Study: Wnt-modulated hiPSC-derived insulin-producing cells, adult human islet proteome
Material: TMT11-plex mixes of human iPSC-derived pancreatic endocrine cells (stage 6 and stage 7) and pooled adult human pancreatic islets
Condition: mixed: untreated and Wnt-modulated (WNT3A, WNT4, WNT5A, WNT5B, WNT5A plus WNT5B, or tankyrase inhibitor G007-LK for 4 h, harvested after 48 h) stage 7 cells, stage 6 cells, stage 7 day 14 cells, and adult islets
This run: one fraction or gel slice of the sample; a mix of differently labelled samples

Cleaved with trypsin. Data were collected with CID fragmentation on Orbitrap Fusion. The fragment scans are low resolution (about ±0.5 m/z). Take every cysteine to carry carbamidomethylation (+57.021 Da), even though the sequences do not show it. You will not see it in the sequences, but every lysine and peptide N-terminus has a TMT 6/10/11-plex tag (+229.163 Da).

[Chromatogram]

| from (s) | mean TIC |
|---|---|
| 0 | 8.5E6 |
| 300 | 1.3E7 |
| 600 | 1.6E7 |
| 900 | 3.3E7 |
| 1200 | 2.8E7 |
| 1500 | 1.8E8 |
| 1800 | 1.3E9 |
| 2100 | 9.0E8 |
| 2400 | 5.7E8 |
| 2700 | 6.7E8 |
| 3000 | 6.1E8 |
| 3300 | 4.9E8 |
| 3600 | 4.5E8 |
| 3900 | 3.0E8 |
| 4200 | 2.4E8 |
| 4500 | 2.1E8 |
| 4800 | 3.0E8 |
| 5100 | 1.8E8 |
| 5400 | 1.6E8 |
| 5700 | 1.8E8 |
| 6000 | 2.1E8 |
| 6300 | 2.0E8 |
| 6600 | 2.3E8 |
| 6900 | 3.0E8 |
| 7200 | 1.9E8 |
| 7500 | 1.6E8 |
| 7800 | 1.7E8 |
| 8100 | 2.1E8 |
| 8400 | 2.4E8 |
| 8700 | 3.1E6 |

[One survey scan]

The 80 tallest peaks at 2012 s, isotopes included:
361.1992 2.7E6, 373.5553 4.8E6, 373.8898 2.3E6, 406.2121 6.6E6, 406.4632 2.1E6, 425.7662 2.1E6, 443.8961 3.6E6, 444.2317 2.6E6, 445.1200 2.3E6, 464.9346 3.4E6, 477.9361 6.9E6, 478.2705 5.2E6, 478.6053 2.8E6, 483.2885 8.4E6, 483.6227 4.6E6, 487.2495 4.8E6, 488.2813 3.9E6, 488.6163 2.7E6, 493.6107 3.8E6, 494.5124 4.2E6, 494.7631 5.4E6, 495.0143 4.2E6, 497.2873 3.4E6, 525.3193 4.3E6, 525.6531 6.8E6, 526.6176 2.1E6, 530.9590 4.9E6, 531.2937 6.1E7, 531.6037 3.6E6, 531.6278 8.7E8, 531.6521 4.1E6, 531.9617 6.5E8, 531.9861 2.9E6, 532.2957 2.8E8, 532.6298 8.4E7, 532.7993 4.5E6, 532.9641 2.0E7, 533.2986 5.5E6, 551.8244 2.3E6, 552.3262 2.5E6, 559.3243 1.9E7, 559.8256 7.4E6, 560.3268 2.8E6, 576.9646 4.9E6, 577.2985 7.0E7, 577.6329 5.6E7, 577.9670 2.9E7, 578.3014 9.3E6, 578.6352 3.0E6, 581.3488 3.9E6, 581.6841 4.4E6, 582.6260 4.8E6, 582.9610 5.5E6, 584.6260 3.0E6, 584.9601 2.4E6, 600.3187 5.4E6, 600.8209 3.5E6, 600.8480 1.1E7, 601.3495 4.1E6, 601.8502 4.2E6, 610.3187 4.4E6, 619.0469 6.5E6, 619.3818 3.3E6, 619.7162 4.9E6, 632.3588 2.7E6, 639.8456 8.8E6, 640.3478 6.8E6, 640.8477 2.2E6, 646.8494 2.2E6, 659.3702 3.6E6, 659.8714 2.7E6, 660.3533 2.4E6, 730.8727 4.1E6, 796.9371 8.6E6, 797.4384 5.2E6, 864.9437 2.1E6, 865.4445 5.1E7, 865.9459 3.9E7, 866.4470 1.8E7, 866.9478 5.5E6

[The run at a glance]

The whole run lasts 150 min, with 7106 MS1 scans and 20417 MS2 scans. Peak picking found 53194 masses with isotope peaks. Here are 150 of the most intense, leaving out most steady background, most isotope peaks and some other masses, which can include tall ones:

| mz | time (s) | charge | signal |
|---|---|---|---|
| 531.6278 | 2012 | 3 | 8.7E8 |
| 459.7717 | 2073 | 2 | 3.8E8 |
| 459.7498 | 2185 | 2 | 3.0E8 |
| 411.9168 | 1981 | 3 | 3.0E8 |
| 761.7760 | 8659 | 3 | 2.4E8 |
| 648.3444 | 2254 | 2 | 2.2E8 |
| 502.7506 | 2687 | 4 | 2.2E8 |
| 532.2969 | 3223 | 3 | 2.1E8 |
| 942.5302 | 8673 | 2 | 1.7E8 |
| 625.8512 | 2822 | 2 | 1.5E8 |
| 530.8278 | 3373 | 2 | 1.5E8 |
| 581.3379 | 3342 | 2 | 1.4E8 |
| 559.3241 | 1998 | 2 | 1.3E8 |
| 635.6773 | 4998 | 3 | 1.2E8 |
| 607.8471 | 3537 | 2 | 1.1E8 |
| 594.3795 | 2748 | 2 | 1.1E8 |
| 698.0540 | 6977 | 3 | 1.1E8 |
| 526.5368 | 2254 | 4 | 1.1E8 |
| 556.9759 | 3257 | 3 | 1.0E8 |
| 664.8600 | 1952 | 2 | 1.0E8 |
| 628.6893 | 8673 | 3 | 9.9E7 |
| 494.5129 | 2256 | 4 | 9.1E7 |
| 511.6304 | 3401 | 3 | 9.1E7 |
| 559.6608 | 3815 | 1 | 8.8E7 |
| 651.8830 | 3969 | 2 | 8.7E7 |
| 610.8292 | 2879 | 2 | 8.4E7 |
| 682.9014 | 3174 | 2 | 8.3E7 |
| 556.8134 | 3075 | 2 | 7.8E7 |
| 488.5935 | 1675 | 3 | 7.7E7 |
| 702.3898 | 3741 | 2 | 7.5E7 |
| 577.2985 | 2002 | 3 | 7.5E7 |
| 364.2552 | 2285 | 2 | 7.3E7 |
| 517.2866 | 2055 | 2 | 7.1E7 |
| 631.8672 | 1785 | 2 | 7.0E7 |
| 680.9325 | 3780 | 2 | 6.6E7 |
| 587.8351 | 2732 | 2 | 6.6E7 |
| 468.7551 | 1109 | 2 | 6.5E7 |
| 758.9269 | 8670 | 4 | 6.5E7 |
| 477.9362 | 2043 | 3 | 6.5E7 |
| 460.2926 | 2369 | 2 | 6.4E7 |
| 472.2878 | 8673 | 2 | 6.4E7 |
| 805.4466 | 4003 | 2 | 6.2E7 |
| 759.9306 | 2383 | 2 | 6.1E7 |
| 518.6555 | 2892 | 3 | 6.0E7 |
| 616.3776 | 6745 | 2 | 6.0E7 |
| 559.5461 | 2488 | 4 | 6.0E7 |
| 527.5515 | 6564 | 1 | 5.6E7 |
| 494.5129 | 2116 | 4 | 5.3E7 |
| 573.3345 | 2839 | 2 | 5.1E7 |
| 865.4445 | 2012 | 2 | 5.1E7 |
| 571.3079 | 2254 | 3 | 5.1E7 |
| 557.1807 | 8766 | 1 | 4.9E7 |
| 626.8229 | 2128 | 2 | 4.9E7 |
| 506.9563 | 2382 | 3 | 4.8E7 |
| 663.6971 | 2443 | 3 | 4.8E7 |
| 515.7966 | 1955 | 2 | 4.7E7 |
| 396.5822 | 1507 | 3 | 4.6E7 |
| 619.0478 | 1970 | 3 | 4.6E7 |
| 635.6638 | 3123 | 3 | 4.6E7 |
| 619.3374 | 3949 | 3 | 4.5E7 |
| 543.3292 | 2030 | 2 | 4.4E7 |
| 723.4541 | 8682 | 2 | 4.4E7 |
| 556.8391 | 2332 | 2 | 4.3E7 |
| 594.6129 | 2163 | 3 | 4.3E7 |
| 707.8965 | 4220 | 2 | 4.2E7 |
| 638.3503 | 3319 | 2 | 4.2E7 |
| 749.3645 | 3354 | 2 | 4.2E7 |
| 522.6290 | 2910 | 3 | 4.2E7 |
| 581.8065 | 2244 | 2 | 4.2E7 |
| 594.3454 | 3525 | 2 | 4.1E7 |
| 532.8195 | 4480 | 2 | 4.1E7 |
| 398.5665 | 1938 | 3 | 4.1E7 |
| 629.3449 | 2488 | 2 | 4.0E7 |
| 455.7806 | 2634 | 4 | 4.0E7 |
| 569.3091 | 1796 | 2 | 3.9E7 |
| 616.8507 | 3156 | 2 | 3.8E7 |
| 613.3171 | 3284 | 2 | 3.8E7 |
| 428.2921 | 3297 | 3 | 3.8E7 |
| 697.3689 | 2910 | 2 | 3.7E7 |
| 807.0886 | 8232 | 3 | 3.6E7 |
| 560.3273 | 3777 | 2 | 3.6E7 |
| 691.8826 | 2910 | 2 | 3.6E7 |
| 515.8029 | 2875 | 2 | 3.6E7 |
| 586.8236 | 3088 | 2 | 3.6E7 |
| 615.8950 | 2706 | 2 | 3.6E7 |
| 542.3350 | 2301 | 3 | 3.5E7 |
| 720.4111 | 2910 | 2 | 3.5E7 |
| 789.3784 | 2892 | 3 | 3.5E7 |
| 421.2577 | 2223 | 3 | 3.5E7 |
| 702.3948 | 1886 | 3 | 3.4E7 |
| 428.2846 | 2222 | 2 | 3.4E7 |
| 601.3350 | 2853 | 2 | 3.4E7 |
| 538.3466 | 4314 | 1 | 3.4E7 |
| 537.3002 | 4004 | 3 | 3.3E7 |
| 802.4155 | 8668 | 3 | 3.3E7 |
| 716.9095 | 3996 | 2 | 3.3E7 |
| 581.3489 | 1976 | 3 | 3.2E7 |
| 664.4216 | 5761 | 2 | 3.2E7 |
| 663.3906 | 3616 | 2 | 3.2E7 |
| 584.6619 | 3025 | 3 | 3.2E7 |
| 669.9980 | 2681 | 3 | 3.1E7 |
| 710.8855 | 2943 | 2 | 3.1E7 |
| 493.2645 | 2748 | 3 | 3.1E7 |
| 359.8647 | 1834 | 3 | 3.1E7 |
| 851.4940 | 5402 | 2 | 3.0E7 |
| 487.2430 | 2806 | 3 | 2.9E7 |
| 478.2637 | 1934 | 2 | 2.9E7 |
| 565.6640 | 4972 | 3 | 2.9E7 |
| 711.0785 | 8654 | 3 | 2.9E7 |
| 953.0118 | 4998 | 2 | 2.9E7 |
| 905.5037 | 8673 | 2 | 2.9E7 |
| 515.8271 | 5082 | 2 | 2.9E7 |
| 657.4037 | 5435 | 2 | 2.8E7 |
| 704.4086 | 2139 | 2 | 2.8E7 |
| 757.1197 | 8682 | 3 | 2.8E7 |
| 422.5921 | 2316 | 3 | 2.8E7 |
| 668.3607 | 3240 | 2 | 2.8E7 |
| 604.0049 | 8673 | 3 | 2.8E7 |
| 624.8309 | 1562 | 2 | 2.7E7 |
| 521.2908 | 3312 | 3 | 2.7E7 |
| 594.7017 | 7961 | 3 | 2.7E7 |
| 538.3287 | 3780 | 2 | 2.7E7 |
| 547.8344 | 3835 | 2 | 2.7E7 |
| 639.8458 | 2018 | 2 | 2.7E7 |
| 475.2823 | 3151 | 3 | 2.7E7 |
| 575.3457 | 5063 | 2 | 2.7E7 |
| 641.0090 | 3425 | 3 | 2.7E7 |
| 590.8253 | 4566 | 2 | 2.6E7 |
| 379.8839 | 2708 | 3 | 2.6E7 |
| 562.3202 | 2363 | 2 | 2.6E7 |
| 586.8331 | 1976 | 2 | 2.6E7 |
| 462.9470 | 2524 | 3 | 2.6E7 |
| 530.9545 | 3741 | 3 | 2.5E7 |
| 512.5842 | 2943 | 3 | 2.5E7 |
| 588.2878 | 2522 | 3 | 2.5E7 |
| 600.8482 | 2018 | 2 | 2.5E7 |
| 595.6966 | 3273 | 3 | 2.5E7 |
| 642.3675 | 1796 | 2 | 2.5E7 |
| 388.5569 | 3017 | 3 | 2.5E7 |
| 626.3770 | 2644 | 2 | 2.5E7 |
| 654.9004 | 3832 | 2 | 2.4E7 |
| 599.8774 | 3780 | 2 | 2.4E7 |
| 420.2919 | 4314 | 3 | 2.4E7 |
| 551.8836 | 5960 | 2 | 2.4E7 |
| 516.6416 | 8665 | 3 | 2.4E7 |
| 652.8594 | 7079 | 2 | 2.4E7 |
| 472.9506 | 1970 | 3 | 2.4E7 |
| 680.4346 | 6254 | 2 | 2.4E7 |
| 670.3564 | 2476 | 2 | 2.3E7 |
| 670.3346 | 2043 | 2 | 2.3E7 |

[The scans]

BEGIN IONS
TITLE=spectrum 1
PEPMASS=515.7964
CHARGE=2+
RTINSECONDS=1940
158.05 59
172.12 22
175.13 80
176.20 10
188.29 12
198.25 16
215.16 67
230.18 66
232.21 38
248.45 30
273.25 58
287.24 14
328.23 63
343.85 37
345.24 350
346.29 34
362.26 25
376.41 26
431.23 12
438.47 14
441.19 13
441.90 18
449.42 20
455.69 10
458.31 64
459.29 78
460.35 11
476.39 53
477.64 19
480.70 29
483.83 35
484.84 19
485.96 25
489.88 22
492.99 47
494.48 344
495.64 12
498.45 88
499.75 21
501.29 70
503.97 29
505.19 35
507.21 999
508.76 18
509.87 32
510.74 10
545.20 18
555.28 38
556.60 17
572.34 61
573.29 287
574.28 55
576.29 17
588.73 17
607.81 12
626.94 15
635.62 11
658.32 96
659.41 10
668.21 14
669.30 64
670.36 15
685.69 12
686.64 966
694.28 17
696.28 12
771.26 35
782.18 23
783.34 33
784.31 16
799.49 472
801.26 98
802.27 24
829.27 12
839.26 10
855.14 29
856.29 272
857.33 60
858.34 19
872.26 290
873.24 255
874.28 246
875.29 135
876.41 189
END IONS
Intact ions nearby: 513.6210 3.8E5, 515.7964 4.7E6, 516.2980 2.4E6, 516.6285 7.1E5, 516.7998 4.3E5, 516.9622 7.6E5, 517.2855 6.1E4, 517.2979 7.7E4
Interpretation: DNNLLGR [99%]
Assigned peaks:
- y1-NH3+, 158.05
- y1+, 175.13
- y2-NH3+, 215.16
- y2+, 232.21
- y3-NH3+, 328.23
- y3+ or b1+, 345.24
- y4+, 458.31
- b2+, 459.29
- b2+ isotope, 460.35
- prec-H2O++, 507.21
- y5+, 572.34
- b3+, 573.29
- b3+ isotope, 574.28
- a4+, 658.32
- y6+, 686.64
- b5+, 799.49

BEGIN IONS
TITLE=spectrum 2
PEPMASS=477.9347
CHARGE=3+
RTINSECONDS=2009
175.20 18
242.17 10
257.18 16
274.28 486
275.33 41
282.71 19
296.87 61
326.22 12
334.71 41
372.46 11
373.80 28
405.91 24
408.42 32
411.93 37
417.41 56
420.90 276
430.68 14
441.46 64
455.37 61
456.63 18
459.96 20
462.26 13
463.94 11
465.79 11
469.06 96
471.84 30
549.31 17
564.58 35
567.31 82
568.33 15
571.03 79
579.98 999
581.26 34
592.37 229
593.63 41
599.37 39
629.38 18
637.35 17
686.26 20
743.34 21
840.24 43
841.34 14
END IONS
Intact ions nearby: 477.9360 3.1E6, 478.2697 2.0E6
Interpretation: GPAHPGSPIDVR [99%]
Assigned peaks:
- y2+, 274.28
- b4++, 296.87
- y6-H2O++, 334.71
- b6++, 373.80
- b7-H2O++, 408.42
- y8-H2O++, 411.93
- b7++, 417.41
- y8++, 420.90
- b3+, 455.37
- b10-H2O++, 571.03
- b10++, 579.98
- y5-H2O+, 581.26
- b4+, 592.37
- y5+, 599.37
- y7+, 743.34

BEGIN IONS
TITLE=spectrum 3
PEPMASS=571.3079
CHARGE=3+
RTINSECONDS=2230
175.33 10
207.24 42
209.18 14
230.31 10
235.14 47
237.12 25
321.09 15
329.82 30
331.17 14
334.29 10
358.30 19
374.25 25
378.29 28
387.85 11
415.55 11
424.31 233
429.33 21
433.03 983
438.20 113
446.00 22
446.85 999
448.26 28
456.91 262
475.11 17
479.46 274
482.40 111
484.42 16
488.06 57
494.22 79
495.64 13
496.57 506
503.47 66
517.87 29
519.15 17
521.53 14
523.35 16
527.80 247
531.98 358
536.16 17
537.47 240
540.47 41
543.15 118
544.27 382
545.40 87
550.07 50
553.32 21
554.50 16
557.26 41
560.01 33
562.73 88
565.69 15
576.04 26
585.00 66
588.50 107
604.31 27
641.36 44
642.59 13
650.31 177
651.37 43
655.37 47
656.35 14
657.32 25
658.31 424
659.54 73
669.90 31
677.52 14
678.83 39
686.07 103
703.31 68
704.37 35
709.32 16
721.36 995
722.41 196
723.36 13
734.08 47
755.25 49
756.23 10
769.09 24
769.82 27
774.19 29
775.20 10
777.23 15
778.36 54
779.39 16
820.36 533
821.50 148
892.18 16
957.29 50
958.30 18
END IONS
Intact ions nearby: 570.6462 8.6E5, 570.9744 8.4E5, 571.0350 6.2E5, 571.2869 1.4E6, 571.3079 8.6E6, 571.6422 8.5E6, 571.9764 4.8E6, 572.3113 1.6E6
Interpretation: QADNPHVALYQAR [99%]
Assigned peaks:
- y3+, 374.25
- b2+, 429.33
- b6-NH3++ or b6-H2O++, 438.20
- b6++, 446.85
- y8++, 479.46
- b7++, 496.57
- y9++, 527.80
- b8++, 531.98
- b3+, 544.27
- b3+ isotope, 545.40
- y10++, 585.00
- b9++, 588.50
- b4-NH3+, 641.36
- y5+, 650.31
- y5+ isotope, 651.37
- b4+, 658.31
- b10++, 669.90
- y6+, 721.36
- y6+ isotope, 722.41
- b11++, 734.08
- y7+, 820.36
- y7+ isotope, 821.50

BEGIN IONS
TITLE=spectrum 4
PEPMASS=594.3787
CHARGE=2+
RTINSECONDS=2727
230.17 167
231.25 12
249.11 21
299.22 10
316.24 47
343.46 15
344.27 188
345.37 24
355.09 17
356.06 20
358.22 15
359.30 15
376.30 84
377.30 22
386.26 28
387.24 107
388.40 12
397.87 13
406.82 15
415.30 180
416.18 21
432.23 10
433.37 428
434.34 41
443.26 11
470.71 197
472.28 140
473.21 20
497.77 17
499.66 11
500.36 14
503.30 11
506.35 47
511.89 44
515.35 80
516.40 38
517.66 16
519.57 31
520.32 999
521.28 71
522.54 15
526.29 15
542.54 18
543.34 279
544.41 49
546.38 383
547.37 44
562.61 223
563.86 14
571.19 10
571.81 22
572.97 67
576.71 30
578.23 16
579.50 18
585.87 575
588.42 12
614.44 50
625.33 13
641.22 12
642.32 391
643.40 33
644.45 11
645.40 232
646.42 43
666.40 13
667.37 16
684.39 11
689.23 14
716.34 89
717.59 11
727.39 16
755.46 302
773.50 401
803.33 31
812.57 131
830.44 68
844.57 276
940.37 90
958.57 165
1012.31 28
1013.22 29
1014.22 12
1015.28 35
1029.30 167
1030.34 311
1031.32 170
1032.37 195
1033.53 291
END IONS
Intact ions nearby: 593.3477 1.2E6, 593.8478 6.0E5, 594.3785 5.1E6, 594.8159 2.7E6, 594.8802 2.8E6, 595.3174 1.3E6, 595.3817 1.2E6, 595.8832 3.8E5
Interpretation: NAGAVIGK [99%]
Assigned peaks:
- a1+, 316.24
- b1+, 344.27
- y1+, 376.30
- y1+ isotope, 377.30
- a2+, 387.24
- b2+, 415.30
- b2+ isotope, 416.18
- y2+, 433.37
- y2+ isotope, 434.34
- b3+, 472.28
- b3+ isotope, 473.21
- a4+, 515.35
- b4+, 543.34
- b4+ isotope, 544.41
- y3+, 546.38
- y3+ isotope, 547.37
- prec-H2O++, 585.87
- a5+, 614.44
- b5+, 642.32
- b5+ isotope, 643.40
- y4+, 645.40
- y4+ isotope, 646.42
- b6+, 755.46
- y6+, 773.50
- b7+, 812.57
- y7+, 844.57

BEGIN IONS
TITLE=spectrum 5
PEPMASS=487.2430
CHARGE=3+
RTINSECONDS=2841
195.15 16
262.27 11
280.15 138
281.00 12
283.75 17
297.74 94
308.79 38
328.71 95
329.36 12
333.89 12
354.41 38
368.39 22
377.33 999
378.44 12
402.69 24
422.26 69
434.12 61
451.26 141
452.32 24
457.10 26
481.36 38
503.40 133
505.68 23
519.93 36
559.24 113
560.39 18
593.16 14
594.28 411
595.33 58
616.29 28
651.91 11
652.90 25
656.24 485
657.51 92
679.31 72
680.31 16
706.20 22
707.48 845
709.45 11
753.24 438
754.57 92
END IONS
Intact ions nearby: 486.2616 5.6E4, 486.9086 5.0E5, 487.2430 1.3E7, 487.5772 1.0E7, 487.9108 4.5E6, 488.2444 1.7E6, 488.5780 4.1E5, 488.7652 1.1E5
Interpretation: GFCLPPHCSR [99%]
Assigned peaks:
- y4++, 280.15
- b3++, 297.74
- y5++, 328.71
- y6++, 377.33
- b5++, 402.69
- y3+, 422.26
- b6++, 451.26
- prec-H2O+++, 481.36
- b7++, 519.93
- y4+, 559.24
- y4+ isotope, 560.39
- b3+, 594.28
- b3+ isotope, 595.33
- y5+, 656.24
- b4+, 707.48
- y6+, 753.24

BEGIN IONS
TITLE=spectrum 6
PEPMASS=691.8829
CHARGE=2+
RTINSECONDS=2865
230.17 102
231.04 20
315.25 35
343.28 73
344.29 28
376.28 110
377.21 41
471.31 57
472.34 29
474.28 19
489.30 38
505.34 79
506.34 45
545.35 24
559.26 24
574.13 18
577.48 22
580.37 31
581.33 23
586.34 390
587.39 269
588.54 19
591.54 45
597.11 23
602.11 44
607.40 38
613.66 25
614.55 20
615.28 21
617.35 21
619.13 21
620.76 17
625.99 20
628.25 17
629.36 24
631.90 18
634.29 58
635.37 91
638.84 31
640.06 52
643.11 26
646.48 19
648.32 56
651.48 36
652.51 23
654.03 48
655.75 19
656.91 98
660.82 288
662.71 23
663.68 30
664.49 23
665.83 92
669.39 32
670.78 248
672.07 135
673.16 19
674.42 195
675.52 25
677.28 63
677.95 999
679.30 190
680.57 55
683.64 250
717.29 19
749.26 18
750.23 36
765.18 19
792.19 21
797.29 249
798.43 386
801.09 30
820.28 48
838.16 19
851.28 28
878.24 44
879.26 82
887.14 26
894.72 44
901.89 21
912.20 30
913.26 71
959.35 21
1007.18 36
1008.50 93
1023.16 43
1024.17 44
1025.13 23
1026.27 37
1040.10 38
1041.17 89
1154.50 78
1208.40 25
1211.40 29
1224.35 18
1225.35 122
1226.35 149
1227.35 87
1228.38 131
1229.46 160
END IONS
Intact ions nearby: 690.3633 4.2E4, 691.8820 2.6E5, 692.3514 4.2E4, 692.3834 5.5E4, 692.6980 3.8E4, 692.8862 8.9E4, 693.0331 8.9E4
Interpretation: LQDYEEK [99%]
Assigned peaks:
- a1+, 315.25
- b1+, 343.28
- y1+, 376.28
- y1+ isotope, 377.21
- b2+, 471.31
- y2+, 505.34
- b3+, 586.34
- y3-NH3+, 617.35
- y3+, 634.29
- y4+, 797.29

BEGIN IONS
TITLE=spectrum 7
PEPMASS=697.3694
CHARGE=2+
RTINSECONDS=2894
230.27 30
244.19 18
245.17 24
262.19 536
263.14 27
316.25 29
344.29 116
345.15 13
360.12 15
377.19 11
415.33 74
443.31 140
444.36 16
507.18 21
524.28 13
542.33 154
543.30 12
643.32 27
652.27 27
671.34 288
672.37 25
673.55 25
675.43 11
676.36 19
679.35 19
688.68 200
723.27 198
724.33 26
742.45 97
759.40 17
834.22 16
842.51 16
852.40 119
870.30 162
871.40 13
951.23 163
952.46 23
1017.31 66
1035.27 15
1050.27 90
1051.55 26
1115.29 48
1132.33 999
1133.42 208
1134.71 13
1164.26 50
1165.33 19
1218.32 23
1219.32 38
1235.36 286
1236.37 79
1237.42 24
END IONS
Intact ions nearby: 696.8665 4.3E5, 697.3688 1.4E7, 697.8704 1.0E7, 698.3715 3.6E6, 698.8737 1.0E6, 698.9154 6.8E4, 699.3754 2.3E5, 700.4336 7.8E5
Interpretation: NVVEAQFDSR [99%]
Assigned peaks:
- y2-NH3+, 245.17
- y2+, 262.19
- a1+, 316.25
- b1+, 344.29
- y3+, 377.19
- a2+, 415.33
- b2+, 443.31
- b2+ isotope, 444.36
- y4-NH3+, 507.18
- b3+, 542.33
- b3+ isotope, 543.30
- a4+, 643.32
- y5+, 652.27
- b4+, 671.34
- b4+ isotope, 672.37
- y6+, 723.27
- b5+, 742.45
- y7+ or b6-H2O+, 852.40
- b6+, 870.30
- b6+ isotope, 871.40
- y8+, 951.23
- b7+, 1017.31
- y9+, 1050.27
- b8+, 1132.33
- b8+ isotope, 1133.42
- b9+, 1219.32

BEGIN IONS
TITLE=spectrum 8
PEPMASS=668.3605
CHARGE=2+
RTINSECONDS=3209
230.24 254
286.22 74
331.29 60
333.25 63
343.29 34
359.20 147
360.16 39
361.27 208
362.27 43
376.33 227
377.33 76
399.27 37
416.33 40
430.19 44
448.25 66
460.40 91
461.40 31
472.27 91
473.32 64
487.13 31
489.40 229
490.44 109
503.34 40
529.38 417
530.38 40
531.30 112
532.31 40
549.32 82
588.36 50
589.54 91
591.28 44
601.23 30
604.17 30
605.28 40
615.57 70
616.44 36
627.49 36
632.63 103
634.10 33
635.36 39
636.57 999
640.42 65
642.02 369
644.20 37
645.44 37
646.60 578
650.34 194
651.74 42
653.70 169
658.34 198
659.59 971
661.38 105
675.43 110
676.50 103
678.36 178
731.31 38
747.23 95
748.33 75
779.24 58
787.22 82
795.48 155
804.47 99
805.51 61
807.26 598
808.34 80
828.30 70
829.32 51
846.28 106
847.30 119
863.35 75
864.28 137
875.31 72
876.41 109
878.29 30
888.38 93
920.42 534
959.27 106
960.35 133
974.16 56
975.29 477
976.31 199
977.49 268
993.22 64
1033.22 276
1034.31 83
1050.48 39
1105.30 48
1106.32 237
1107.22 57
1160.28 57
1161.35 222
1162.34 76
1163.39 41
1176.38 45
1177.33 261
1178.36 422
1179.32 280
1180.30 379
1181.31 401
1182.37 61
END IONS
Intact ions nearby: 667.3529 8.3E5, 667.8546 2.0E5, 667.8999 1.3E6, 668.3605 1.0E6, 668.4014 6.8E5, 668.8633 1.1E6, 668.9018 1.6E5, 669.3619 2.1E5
Interpretation: MSTEEIIQR [99%]
Assigned peaks:
- a1+, 333.25
- b1+, 361.27
- b1+ isotope, 362.27
- y3-NH3+, 399.27
- y3+, 416.33
- b2-H2O+, 430.19
- b2+, 448.25
- y4+, 529.38
- y4+ isotope, 530.38
- b3-H2O+, 531.30
- b3-H2O+ isotope, 532.31
- b3+, 549.32
- y5-H2O+, 640.42
- y5+, 658.34
- prec-H2O++, 659.59
- b4+, 678.36
- y6+, 787.22
- b5+, 807.26
- b5+ isotope, 808.34
- y7+, 888.38
- b6+, 920.42
- y8+, 975.29
- y8+ isotope, 976.31

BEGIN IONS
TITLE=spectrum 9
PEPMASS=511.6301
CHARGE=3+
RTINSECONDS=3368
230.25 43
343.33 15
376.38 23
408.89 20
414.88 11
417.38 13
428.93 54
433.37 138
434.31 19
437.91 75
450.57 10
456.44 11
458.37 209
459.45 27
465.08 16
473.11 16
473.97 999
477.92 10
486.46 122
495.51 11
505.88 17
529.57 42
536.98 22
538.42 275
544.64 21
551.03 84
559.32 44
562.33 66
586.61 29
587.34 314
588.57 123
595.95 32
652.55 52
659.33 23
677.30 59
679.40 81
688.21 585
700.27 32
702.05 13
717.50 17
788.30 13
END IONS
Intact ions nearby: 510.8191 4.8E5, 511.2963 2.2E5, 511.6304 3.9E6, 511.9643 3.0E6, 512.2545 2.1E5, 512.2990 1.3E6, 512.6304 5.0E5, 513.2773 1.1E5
Interpretation: LDELRDEGK [99%]
Assigned peaks:
- y1+, 376.38
- b5++, 428.93
- y2+, 433.37
- y2+ isotope, 434.31
- b2+, 458.37
- b2+ isotope, 459.45
- y6++, 473.97
- b6++, 486.46
- y7++, 538.42
- b7++, 551.03
- a3+, 559.32
- y3+, 562.33
- b3+, 587.34
- y8++, 595.95
- y4-H2O+, 659.33
- y4+, 677.30
- b4+, 700.27

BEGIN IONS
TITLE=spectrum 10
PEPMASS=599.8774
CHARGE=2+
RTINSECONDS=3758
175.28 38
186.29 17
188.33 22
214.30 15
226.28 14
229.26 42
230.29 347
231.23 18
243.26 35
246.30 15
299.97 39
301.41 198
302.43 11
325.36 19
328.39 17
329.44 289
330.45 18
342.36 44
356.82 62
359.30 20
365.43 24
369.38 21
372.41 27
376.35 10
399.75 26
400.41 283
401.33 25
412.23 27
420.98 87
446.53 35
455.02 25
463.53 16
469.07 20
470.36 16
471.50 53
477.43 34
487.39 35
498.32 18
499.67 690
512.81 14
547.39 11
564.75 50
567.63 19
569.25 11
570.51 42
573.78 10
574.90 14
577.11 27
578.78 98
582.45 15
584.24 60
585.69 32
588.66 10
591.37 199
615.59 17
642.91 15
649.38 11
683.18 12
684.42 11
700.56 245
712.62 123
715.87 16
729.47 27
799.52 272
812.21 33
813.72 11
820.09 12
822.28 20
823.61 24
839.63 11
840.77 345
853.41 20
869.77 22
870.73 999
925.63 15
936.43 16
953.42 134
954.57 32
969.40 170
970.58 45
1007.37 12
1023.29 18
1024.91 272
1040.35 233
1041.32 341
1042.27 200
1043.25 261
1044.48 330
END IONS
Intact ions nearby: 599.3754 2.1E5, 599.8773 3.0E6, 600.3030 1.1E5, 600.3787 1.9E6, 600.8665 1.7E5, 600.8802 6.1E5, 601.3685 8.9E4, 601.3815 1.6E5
Interpretation: VAVVNQIAR [99%]
Assigned peaks:
- y1+, 175.28
- y2-NH3+, 229.26
- a1+ or y5++, 301.41
- b1+, 329.44
- y3-NH3+, 342.36
- a2+, 372.41
- b2+, 400.41
- b2+ isotope, 401.33
- a3+, 471.50
- y4+, 487.39
- b3+, 499.67
- y6+, 700.56
- b5+, 712.62
- y7+, 799.52
- b6-NH3+, 823.61
- b6+, 840.77
- y8+, 870.73
- b8+, 1024.91

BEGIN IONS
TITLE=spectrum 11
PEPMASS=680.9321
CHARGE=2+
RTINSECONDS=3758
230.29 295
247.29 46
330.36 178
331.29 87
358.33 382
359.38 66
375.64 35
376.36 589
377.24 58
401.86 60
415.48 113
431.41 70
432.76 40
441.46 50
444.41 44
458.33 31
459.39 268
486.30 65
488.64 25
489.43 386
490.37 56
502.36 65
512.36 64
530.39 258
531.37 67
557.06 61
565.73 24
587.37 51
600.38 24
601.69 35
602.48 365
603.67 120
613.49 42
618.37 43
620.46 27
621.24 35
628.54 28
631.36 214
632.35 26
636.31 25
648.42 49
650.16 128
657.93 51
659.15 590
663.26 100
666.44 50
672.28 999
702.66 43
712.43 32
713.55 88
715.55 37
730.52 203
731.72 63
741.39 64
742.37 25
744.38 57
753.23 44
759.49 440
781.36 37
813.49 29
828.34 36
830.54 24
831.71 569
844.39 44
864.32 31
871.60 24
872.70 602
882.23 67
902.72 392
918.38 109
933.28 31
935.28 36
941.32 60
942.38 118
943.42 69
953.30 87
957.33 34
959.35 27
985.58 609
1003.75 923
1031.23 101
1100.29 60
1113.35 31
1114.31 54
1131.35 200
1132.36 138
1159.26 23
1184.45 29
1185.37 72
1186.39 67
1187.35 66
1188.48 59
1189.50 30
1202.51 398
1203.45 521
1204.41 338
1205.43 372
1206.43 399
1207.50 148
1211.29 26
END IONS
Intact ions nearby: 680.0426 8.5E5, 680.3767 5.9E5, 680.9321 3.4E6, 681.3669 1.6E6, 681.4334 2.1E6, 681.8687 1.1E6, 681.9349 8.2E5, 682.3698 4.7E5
Interpretation: QTATQLLK [99%]
Assigned peaks:
- a1+, 330.36
- b1+, 358.33
- y1+, 376.36
- y1+ isotope, 377.24
- a2+, 431.41
- b2+, 459.39
- y2+, 489.43
- y2+ isotope, 490.37
- b3-H2O+, 512.36
- b3+, 530.39
- b3+ isotope, 531.37
- y3+, 602.48
- y3+ isotope, 603.67
- b4-H2O+, 613.49
- b4+, 631.36
- b4+ isotope, 632.35
- prec-H2O++, 672.28
- y4-NH3+, 713.55
- y4+, 730.52
- b5+, 759.49
- y5+, 831.71
- b6+, 872.70
- y6+, 902.72
- b7+, 985.58
- y7+, 1003.75

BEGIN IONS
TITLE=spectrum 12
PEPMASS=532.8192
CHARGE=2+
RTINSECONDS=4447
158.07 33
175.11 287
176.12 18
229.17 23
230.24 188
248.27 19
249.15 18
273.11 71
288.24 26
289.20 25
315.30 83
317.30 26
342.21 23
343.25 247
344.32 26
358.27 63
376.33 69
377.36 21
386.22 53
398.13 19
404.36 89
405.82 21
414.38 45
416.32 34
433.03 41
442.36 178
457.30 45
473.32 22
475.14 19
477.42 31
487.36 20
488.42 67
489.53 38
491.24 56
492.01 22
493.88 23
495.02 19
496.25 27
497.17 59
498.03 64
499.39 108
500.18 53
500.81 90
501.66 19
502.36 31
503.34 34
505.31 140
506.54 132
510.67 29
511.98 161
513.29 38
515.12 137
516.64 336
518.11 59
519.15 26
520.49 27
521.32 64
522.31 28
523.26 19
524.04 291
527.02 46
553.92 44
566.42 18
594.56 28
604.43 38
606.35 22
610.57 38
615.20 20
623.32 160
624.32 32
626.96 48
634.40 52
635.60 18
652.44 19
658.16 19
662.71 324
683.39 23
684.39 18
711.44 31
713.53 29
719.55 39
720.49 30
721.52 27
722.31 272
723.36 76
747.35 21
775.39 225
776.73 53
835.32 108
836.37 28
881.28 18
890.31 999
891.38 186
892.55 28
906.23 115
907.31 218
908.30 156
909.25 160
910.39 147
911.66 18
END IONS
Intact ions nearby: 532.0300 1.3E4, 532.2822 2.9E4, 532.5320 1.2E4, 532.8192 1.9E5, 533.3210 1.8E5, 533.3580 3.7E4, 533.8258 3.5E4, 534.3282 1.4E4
Interpretation: LVGYLDR [95%]
Assigned peaks:
- y1-NH3+, 158.07
- y1+, 175.11
- y2-NH3+, 273.11
- a1+, 315.30
- b1+, 343.25
- y3-NH3+, 386.22
- a2+, 414.38
- b2+, 442.36
- b3+, 499.39
- prec-H2O++, 524.04
- y5+, 623.32
- y5+ isotope, 624.32
- y6+, 722.31
- y6+ isotope, 723.36
- b5+, 775.39

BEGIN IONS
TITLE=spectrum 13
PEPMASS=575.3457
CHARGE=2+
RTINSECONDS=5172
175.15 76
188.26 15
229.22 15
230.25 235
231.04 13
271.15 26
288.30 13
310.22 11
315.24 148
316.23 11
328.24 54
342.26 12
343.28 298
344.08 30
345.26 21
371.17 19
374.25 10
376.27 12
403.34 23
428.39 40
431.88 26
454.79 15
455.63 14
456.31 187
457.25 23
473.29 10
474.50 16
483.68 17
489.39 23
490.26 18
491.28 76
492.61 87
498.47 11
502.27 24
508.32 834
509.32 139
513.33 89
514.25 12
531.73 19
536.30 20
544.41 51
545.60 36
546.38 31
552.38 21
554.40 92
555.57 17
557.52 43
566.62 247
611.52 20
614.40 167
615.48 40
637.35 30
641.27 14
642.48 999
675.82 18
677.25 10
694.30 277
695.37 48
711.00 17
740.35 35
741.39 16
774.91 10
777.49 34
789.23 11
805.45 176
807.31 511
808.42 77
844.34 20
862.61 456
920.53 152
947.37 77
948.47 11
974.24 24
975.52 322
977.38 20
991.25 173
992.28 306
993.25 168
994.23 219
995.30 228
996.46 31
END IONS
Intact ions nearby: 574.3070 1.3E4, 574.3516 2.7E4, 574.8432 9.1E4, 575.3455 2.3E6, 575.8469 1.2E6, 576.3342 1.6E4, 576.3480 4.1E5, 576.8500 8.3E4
Interpretation: LIGEYGLR [99%]
Assigned peaks:
- y1+, 175.15
- y2-NH3+, 271.15
- a1+, 315.24
- y3-NH3+, 328.24
- b1+, 343.28
- a2+, 428.39
- b2+, 456.31
- b2+ isotope, 457.25
- y4-NH3+, 491.28
- y4+, 508.32
- y4+ isotope, 509.32
- b3+, 513.33
- b3+ isotope, 514.25
- prec-H2O++, 566.62
- a4+, 614.40
- y5+, 637.35
- b4+, 642.48
- y6+, 694.30
- y6+ isotope, 695.37
- a5+, 777.49
- b5+, 805.45
- y7+, 807.31
- y7+ isotope, 808.42
- b6+, 862.61
- b7+, 975.52

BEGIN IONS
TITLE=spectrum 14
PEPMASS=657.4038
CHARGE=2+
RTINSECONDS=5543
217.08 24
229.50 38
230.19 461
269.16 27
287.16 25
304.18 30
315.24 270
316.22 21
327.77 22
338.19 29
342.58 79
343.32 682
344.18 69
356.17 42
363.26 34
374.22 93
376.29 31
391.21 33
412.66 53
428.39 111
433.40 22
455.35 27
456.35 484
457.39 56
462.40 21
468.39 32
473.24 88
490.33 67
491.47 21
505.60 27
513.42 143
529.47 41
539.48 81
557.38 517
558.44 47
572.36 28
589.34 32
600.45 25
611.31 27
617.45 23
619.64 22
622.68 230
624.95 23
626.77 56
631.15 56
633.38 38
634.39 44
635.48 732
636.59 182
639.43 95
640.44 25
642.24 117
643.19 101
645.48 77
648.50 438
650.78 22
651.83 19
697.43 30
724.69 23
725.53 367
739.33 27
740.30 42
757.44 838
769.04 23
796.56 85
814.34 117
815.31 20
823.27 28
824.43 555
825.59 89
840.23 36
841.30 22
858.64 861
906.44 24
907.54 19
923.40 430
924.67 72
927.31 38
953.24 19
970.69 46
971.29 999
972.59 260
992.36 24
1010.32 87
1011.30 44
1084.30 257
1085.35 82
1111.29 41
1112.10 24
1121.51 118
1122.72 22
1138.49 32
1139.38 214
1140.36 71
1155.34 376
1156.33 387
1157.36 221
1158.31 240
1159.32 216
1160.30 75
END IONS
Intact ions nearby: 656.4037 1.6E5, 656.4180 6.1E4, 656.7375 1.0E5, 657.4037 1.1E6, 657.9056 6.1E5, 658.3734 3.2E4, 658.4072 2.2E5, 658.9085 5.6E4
Interpretation: LITPAVVSER [99%]
Assigned peaks:
- y2-NH3+, 287.16
- y2+, 304.18
- a1+, 315.24
- b1+, 343.32
- y3-NH3+, 374.22
- y3+, 391.21
- a2+, 428.39
- b2+, 456.35
- b2+ isotope, 457.39
- y4-NH3+, 473.24
- y4+, 490.33
- y4+ isotope, 491.47
- a3+, 529.47
- b3-H2O+, 539.48
- b3+, 557.38
- b3+ isotope, 558.44
- y5-NH3+, 572.36
- y5+, 589.34
- prec-H2O++, 648.50
- b5+, 725.53
- y7-H2O+, 739.33
- y7+, 757.44
- a6+, 796.56
- b6+, 824.43
- b6+ isotope, 825.59
- y8+, 858.64
- b7+, 923.40
- y9+, 971.29

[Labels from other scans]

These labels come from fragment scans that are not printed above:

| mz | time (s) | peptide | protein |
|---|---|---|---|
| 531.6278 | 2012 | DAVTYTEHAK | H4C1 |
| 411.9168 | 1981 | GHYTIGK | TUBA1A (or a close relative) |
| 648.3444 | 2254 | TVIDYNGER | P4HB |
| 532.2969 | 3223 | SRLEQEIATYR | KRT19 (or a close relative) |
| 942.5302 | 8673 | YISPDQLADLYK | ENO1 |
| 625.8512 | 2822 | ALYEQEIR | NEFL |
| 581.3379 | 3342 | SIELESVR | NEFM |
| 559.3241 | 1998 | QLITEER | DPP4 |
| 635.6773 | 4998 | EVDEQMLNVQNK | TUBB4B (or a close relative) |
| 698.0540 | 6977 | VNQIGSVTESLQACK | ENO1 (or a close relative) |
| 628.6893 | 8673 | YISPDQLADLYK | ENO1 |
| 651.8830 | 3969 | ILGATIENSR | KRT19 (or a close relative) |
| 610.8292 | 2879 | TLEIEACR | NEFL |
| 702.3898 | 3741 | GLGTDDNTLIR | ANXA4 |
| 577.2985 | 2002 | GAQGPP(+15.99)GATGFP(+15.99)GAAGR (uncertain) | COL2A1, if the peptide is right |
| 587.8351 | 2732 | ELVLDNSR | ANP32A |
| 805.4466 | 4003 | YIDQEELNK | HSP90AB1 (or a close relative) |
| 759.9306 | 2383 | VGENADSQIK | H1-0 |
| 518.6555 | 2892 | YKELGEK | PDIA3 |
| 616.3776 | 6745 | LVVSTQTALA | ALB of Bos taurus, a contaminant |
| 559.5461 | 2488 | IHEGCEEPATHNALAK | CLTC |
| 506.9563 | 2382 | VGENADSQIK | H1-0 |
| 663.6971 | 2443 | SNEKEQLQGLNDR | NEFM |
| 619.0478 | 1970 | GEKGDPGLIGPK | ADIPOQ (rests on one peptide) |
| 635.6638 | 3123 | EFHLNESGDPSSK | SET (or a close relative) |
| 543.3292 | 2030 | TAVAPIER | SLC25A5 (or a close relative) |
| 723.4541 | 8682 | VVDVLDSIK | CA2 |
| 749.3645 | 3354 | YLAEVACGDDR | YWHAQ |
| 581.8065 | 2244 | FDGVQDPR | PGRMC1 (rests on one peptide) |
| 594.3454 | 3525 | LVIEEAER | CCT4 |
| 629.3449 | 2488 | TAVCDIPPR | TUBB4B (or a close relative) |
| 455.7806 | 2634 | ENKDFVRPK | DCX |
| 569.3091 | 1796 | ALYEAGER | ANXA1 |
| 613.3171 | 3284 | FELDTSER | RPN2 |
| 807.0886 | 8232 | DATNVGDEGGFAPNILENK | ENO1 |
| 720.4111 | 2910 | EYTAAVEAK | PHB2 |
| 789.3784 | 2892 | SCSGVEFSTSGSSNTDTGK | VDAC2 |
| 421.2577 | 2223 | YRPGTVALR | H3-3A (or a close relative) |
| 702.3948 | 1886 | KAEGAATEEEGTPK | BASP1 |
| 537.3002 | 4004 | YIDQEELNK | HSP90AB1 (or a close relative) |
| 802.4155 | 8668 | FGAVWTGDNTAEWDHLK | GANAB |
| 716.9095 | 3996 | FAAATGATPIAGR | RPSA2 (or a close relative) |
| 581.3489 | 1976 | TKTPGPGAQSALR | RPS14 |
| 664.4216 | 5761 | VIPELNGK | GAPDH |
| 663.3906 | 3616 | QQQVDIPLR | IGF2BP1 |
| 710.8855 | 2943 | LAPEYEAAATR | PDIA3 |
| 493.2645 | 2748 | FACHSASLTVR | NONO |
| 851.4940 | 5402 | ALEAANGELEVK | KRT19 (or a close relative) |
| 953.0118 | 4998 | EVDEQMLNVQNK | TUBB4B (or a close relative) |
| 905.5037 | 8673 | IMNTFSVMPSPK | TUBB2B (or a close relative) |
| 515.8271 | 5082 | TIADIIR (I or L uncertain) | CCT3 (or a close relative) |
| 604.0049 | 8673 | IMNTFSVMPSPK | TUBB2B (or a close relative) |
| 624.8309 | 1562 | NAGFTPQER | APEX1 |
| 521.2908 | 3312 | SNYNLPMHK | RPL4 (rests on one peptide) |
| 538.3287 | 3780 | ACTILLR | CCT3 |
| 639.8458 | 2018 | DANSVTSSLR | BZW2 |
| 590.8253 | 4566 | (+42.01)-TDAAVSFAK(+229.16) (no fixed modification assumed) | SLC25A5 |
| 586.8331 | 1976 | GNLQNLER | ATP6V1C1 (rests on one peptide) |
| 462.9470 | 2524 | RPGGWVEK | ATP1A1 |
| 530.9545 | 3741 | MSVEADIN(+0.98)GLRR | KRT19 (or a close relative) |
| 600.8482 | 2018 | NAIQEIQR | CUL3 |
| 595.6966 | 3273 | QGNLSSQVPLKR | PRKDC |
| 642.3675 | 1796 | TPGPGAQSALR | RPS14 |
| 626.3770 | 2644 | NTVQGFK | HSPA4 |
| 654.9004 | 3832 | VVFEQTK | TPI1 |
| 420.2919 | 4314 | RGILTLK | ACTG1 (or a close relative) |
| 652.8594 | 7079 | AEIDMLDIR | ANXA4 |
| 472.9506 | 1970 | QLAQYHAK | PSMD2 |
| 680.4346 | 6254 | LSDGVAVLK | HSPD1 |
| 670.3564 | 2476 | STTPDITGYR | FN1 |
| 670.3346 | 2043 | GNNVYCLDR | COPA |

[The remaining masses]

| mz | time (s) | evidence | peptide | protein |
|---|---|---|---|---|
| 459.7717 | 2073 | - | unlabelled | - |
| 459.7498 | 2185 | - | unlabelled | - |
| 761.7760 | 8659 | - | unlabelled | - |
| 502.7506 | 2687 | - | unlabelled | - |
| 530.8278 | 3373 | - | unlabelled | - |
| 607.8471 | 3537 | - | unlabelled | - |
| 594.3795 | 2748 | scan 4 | NAGAVIGK | HNRNPK |
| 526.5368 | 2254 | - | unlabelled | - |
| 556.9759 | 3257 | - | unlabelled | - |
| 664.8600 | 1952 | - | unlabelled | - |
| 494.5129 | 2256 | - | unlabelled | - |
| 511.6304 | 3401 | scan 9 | LDELRDEGK | ALB |
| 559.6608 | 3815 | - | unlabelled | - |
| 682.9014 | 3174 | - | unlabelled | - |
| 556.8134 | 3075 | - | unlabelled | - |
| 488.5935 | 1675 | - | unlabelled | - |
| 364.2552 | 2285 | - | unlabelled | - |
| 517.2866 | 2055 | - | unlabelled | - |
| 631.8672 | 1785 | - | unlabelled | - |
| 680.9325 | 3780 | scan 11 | QTATQLLK | RPL7A |
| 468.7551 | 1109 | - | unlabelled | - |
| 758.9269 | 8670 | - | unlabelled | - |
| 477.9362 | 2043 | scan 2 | GPAHPGSPIDVR | CPA1 |
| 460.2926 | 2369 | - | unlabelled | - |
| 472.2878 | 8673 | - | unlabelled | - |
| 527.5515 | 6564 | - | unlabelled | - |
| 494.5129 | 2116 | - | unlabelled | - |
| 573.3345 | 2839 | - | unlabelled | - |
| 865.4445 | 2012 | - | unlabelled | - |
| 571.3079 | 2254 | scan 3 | QADNPHVALYQAR | HYOU1 |
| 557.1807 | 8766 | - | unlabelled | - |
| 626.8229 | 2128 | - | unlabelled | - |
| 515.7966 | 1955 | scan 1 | DNNLLGR | HSPA1A (or a close relative) |
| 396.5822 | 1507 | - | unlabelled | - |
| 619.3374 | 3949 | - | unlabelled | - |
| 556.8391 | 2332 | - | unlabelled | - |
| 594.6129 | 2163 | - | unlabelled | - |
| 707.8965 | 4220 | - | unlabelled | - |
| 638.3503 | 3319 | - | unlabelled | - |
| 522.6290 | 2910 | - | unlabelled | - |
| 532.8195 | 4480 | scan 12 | LVGYLDR | PSAP |
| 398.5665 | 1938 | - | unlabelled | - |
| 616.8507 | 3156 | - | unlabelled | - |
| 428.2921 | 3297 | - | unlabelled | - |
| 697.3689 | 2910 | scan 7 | NVVEAQFDSR | CPB1 |
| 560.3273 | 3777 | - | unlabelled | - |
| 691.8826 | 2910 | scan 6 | LQDYEEK | EZR |
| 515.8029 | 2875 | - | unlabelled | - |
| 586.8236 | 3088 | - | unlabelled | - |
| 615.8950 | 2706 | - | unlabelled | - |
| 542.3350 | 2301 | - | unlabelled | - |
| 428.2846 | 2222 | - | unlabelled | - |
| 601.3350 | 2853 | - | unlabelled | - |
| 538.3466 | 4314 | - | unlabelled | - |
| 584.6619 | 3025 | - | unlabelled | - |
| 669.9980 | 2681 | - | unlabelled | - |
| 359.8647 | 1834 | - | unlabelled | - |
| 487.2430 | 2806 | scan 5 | GFCLPPHCSR | CKB |
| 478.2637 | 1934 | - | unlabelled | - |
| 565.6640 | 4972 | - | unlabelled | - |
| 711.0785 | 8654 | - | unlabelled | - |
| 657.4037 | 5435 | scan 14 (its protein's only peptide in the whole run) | LITPAVVSER | RPS25 (rests on one peptide) |
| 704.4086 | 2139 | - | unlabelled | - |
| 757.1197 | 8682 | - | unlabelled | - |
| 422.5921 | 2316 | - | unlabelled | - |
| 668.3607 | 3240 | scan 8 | MSTEEIIQR | PSMC3 |
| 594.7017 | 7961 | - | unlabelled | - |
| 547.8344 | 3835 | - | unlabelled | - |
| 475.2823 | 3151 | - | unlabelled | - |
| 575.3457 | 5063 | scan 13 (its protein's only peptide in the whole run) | LIGEYGLR | RPS9 (rests on one peptide) |
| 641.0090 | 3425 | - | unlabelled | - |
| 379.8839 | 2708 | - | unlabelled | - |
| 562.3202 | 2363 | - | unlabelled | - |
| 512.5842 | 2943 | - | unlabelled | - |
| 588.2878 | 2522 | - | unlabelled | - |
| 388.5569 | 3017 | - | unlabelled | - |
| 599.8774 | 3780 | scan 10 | VAVVNQIAR | SPTBN1 |
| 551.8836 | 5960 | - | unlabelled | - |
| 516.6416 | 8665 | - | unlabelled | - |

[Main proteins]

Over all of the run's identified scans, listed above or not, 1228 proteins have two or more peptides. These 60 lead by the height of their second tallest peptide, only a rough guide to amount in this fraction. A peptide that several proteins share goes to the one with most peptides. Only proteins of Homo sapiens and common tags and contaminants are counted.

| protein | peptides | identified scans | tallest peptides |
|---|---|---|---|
| Tubulin alpha-1A chain (TUBA1A, Q71U36) (or a close relative) | 12 | 24 | 3.0E8 2.5E8 1.1E8 |
| Alpha-enolase (ENO1, P06733) | 8 | 23 | 1.7E8 1.1E8 3.6E7 |
| Albumin (ALB, P02768) | 11 | 15 | 2.9E8 9.1E7 3.3E7 |
| Keratin, type I cytoskeletal 19 (KRT19, P08727) | 10 | 19 | 2.1E8 8.7E7 3.0E7 |
| Neurofilament light polypeptide (NEFL, P07196) | 5 | 6 | 1.5E8 8.4E7 8.7E5 |
| Histone H4 (H4C1, P62805) | 7 | 12 | 8.7E8 6.5E7 2.2E7 |
| Neurofilament medium polypeptide (NEFM, P07197) | 9 | 12 | 1.4E8 4.8E7 4.7E6 |
| Albumin (ALB, P02769, Bos taurus), a common contaminant | 27 | 55 | 6.0E7 4.3E7 1.7E7 |
| Protein disulfide-isomerase (P4HB, P07237) | 6 | 11 | 2.2E8 4.0E7 1.5E7 |
| Tubulin beta-4B chain (TUBB4B, P68371) | 14 | 38 | 4.0E7 3.1E7 2.0E7 |
| Protein disulfide-isomerase A3 (PDIA3, P30101) | 5 | 6 | 6.0E7 3.1E7 8.7E5 |
| T-complex protein 1 subunit gamma (CCT3, P49368) | 7 | 11 | 2.9E7 2.7E7 1.5E6 |
| ADP/ATP translocase 2 (SLC25A5, P05141) | 3 | 7 | 4.4E7 2.6E7 2.5E6 |
| Small ribosomal subunit protein uS11 (RPS14, P62263) | 4 | 4 | 3.2E7 2.5E7 5.0E5 |
| Triosephosphate isomerase (TPI1, P60174) | 5 | 9 | 1.7E8 2.4E7 8.3E6 |
| Annexin A4 (ANXA4, P09525) | 4 | 6 | 7.5E7 2.4E7 9.6E5 |
| Heat shock cognate 71 kDa protein (HSPA8, P11142) | 14 | 24 | 6.4E7 2.3E7 1.6E7 |
| 14-3-3 protein theta (YWHAQ, P27348) | 6 | 12 | 4.2E7 2.3E7 3.1E6 |
| Brain acid soluble protein 1 (BASP1, P80723) | 3 | 4 | 3.4E7 2.1E7 0 |
| Clathrin heavy chain 1 (CLTC, Q00610) | 7 | 9 | 6.0E7 2.0E7 7.0E6 |
| Cytoplasmic dynein 1 heavy chain 1 (DYNC1H1, Q14204) | 23 | 29 | 2.3E7 1.9E7 6.2E6 |
| Stress-induced-phosphoprotein 1 (STIP1, P31948) | 5 | 5 | 2.1E7 1.8E7 3.5E6 |
| Peroxiredoxin-6 (PRDX6, P30041) | 3 | 5 | 2.2E7 1.8E7 3.6E6 |
| Myosin-9 (MYH9, P35579) | 18 | 23 | 1.6E7 1.6E7 1.2E7 |
| Actin, cytoplasmic 2 (ACTG1, P63261) (or a close relative) | 14 | 37 | 2.4E7 1.5E7 9.4E6 |
| DNA-dependent protein kinase catalytic subunit (PRKDC, P78527) | 16 | 18 | 2.5E7 1.5E7 1.3E7 |
| Large ribosomal subunit protein uL30 (RPL7, P18124) | 4 | 5 | 2.1E7 1.5E7 8.7E5 |
| Alpha-internexin (INA, Q16352) | 4 | 4 | 2.2E7 1.5E7 1.8E6 |
| Histone H1.0 (H1-0, P07305) | 2 | 9 | 6.1E7 1.3E7 |
| Insulin-like growth factor 2 mRNA-binding protein 1 (IGF2BP1, Q9NZI8) | 7 | 7 | 3.2E7 1.3E7 5.4E6 |
| Neutral alpha-glucosidase AB (GANAB, Q14697) | 6 | 7 | 3.3E7 1.3E7 1.3E7 |
| ATP-dependent RNA helicase A (DHX9, Q08211) | 5 | 5 | 1.3E7 1.3E7 9.8E5 |
| Prohibitin-2 (PHB2, Q99623) | 3 | 4 | 3.5E7 1.2E7 1.2E6 |
| Endoplasmin (HSP90B1, P14625) | 12 | 21 | 1.5E7 1.1E7 9.2E6 |
| Spectrin alpha chain, non-erythrocytic 1 (SPTAN1, Q13813) | 10 | 10 | 1.2E7 1.1E7 5.4E6 |
| Heat shock 70 kDa protein 1A (HSPA1A, P0DMV8) | 4 | 6 | 4.7E7 1.1E7 3.7E6 |
| Small ribosomal subunit protein uS10 (RPS20, P60866) | 3 | 5 | 4.0E7 1.1E7 0 |
| Ezrin (EZR, P15311) | 4 | 4 | 3.6E7 1.1E7 3.5E6 |
| Glycogen phosphorylase, brain form (PYGB, P11216) | 4 | 4 | 2.2E7 1.1E7 2.9E5 |
| Poly(rC)-binding protein 2 (PCBP2, Q15366) | 2 | 7 | 7.7E7 1.0E7 |
| Fructose-bisphosphate aldolase C (ALDOC, P09972) | 3 | 6 | 1.9E7 1.0E7 2.8E6 |
| Coatomer subunit delta (ARCN1, P48444) | 5 | 6 | 1.2E7 9.9E6 2.0E6 |
| Cytochrome b-c1 complex subunit 1, mitochondrial (UQCRC1, P31930) | 3 | 4 | 1.5E7 9.9E6 3.6E6 |
| Valine--tRNA ligase (VARS1, P26640) | 7 | 7 | 1.5E7 9.3E6 2.9E6 |
| Alpha-aminoadipic semialdehyde dehydrogenase (ALDH7A1, P49419) | 5 | 7 | 2.3E7 9.3E6 7.0E6 |
| Eukaryotic initiation factor 4A-I (EIF4A1, P60842) | 4 | 9 | 1.2E7 8.8E6 2.9E5 |
| Ubiquitin-ribosomal protein eS31 fusion protein (RPS27A, P62979) | 2 | 3 | 1.9E7 8.8E6 |
| Myristoylated alanine-rich C-kinase substrate (MARCKS, P29966) | 2 | 2 | 1.8E7 8.8E6 |
| Prelamin-A/C (LMNA, P02545) | 7 | 8 | 1.5E7 8.6E6 3.8E6 |
| Heat shock protein HSP 90-beta (HSP90AB1, P08238) | 8 | 22 | 6.2E7 8.2E6 2.3E6 |
| Rab GDP dissociation inhibitor alpha (GDI1, P31150) | 6 | 16 | 9.4E6 8.2E6 4.5E5 |
| Tropomyosin alpha-4 chain (TPM4, P67936) | 6 | 11 | 8.5E6 8.1E6 3.1E6 |
| Interleukin enhancer-binding factor 3 (ILF3, Q12906) | 5 | 6 | 1.1E7 7.9E6 2.6E5 |
| Coatomer subunit alpha (COPA, P53621) | 8 | 12 | 2.3E7 7.7E6 2.3E6 |
| Ubiquitin-like modifier-activating enzyme 1 (UBA1, P22314) | 8 | 9 | 1.0E7 7.7E6 5.4E6 |
| 26S proteasome regulatory subunit 6A (PSMC3, P17980) | 6 | 10 | 2.8E7 7.6E6 1.6E6 |
| Neurosecretory protein VGF (VGF, O15240) | 3 | 3 | 1.1E7 7.6E6 0 |
| DNA repair nuclease/redox regulator APEX1 (APEX1, P27695) | 6 | 7 | 2.7E7 7.3E6 5.5E5 |
| Splicing factor, proline- and glutamine-rich (SFPQ, P23246) | 4 | 5 | 1.1E7 7.3E6 1.4E6 |
| Heterogeneous nuclear ribonucleoprotein R (HNRNPR, O43390) | 3 | 4 | 1.5E7 7.2E6 7.1E5 |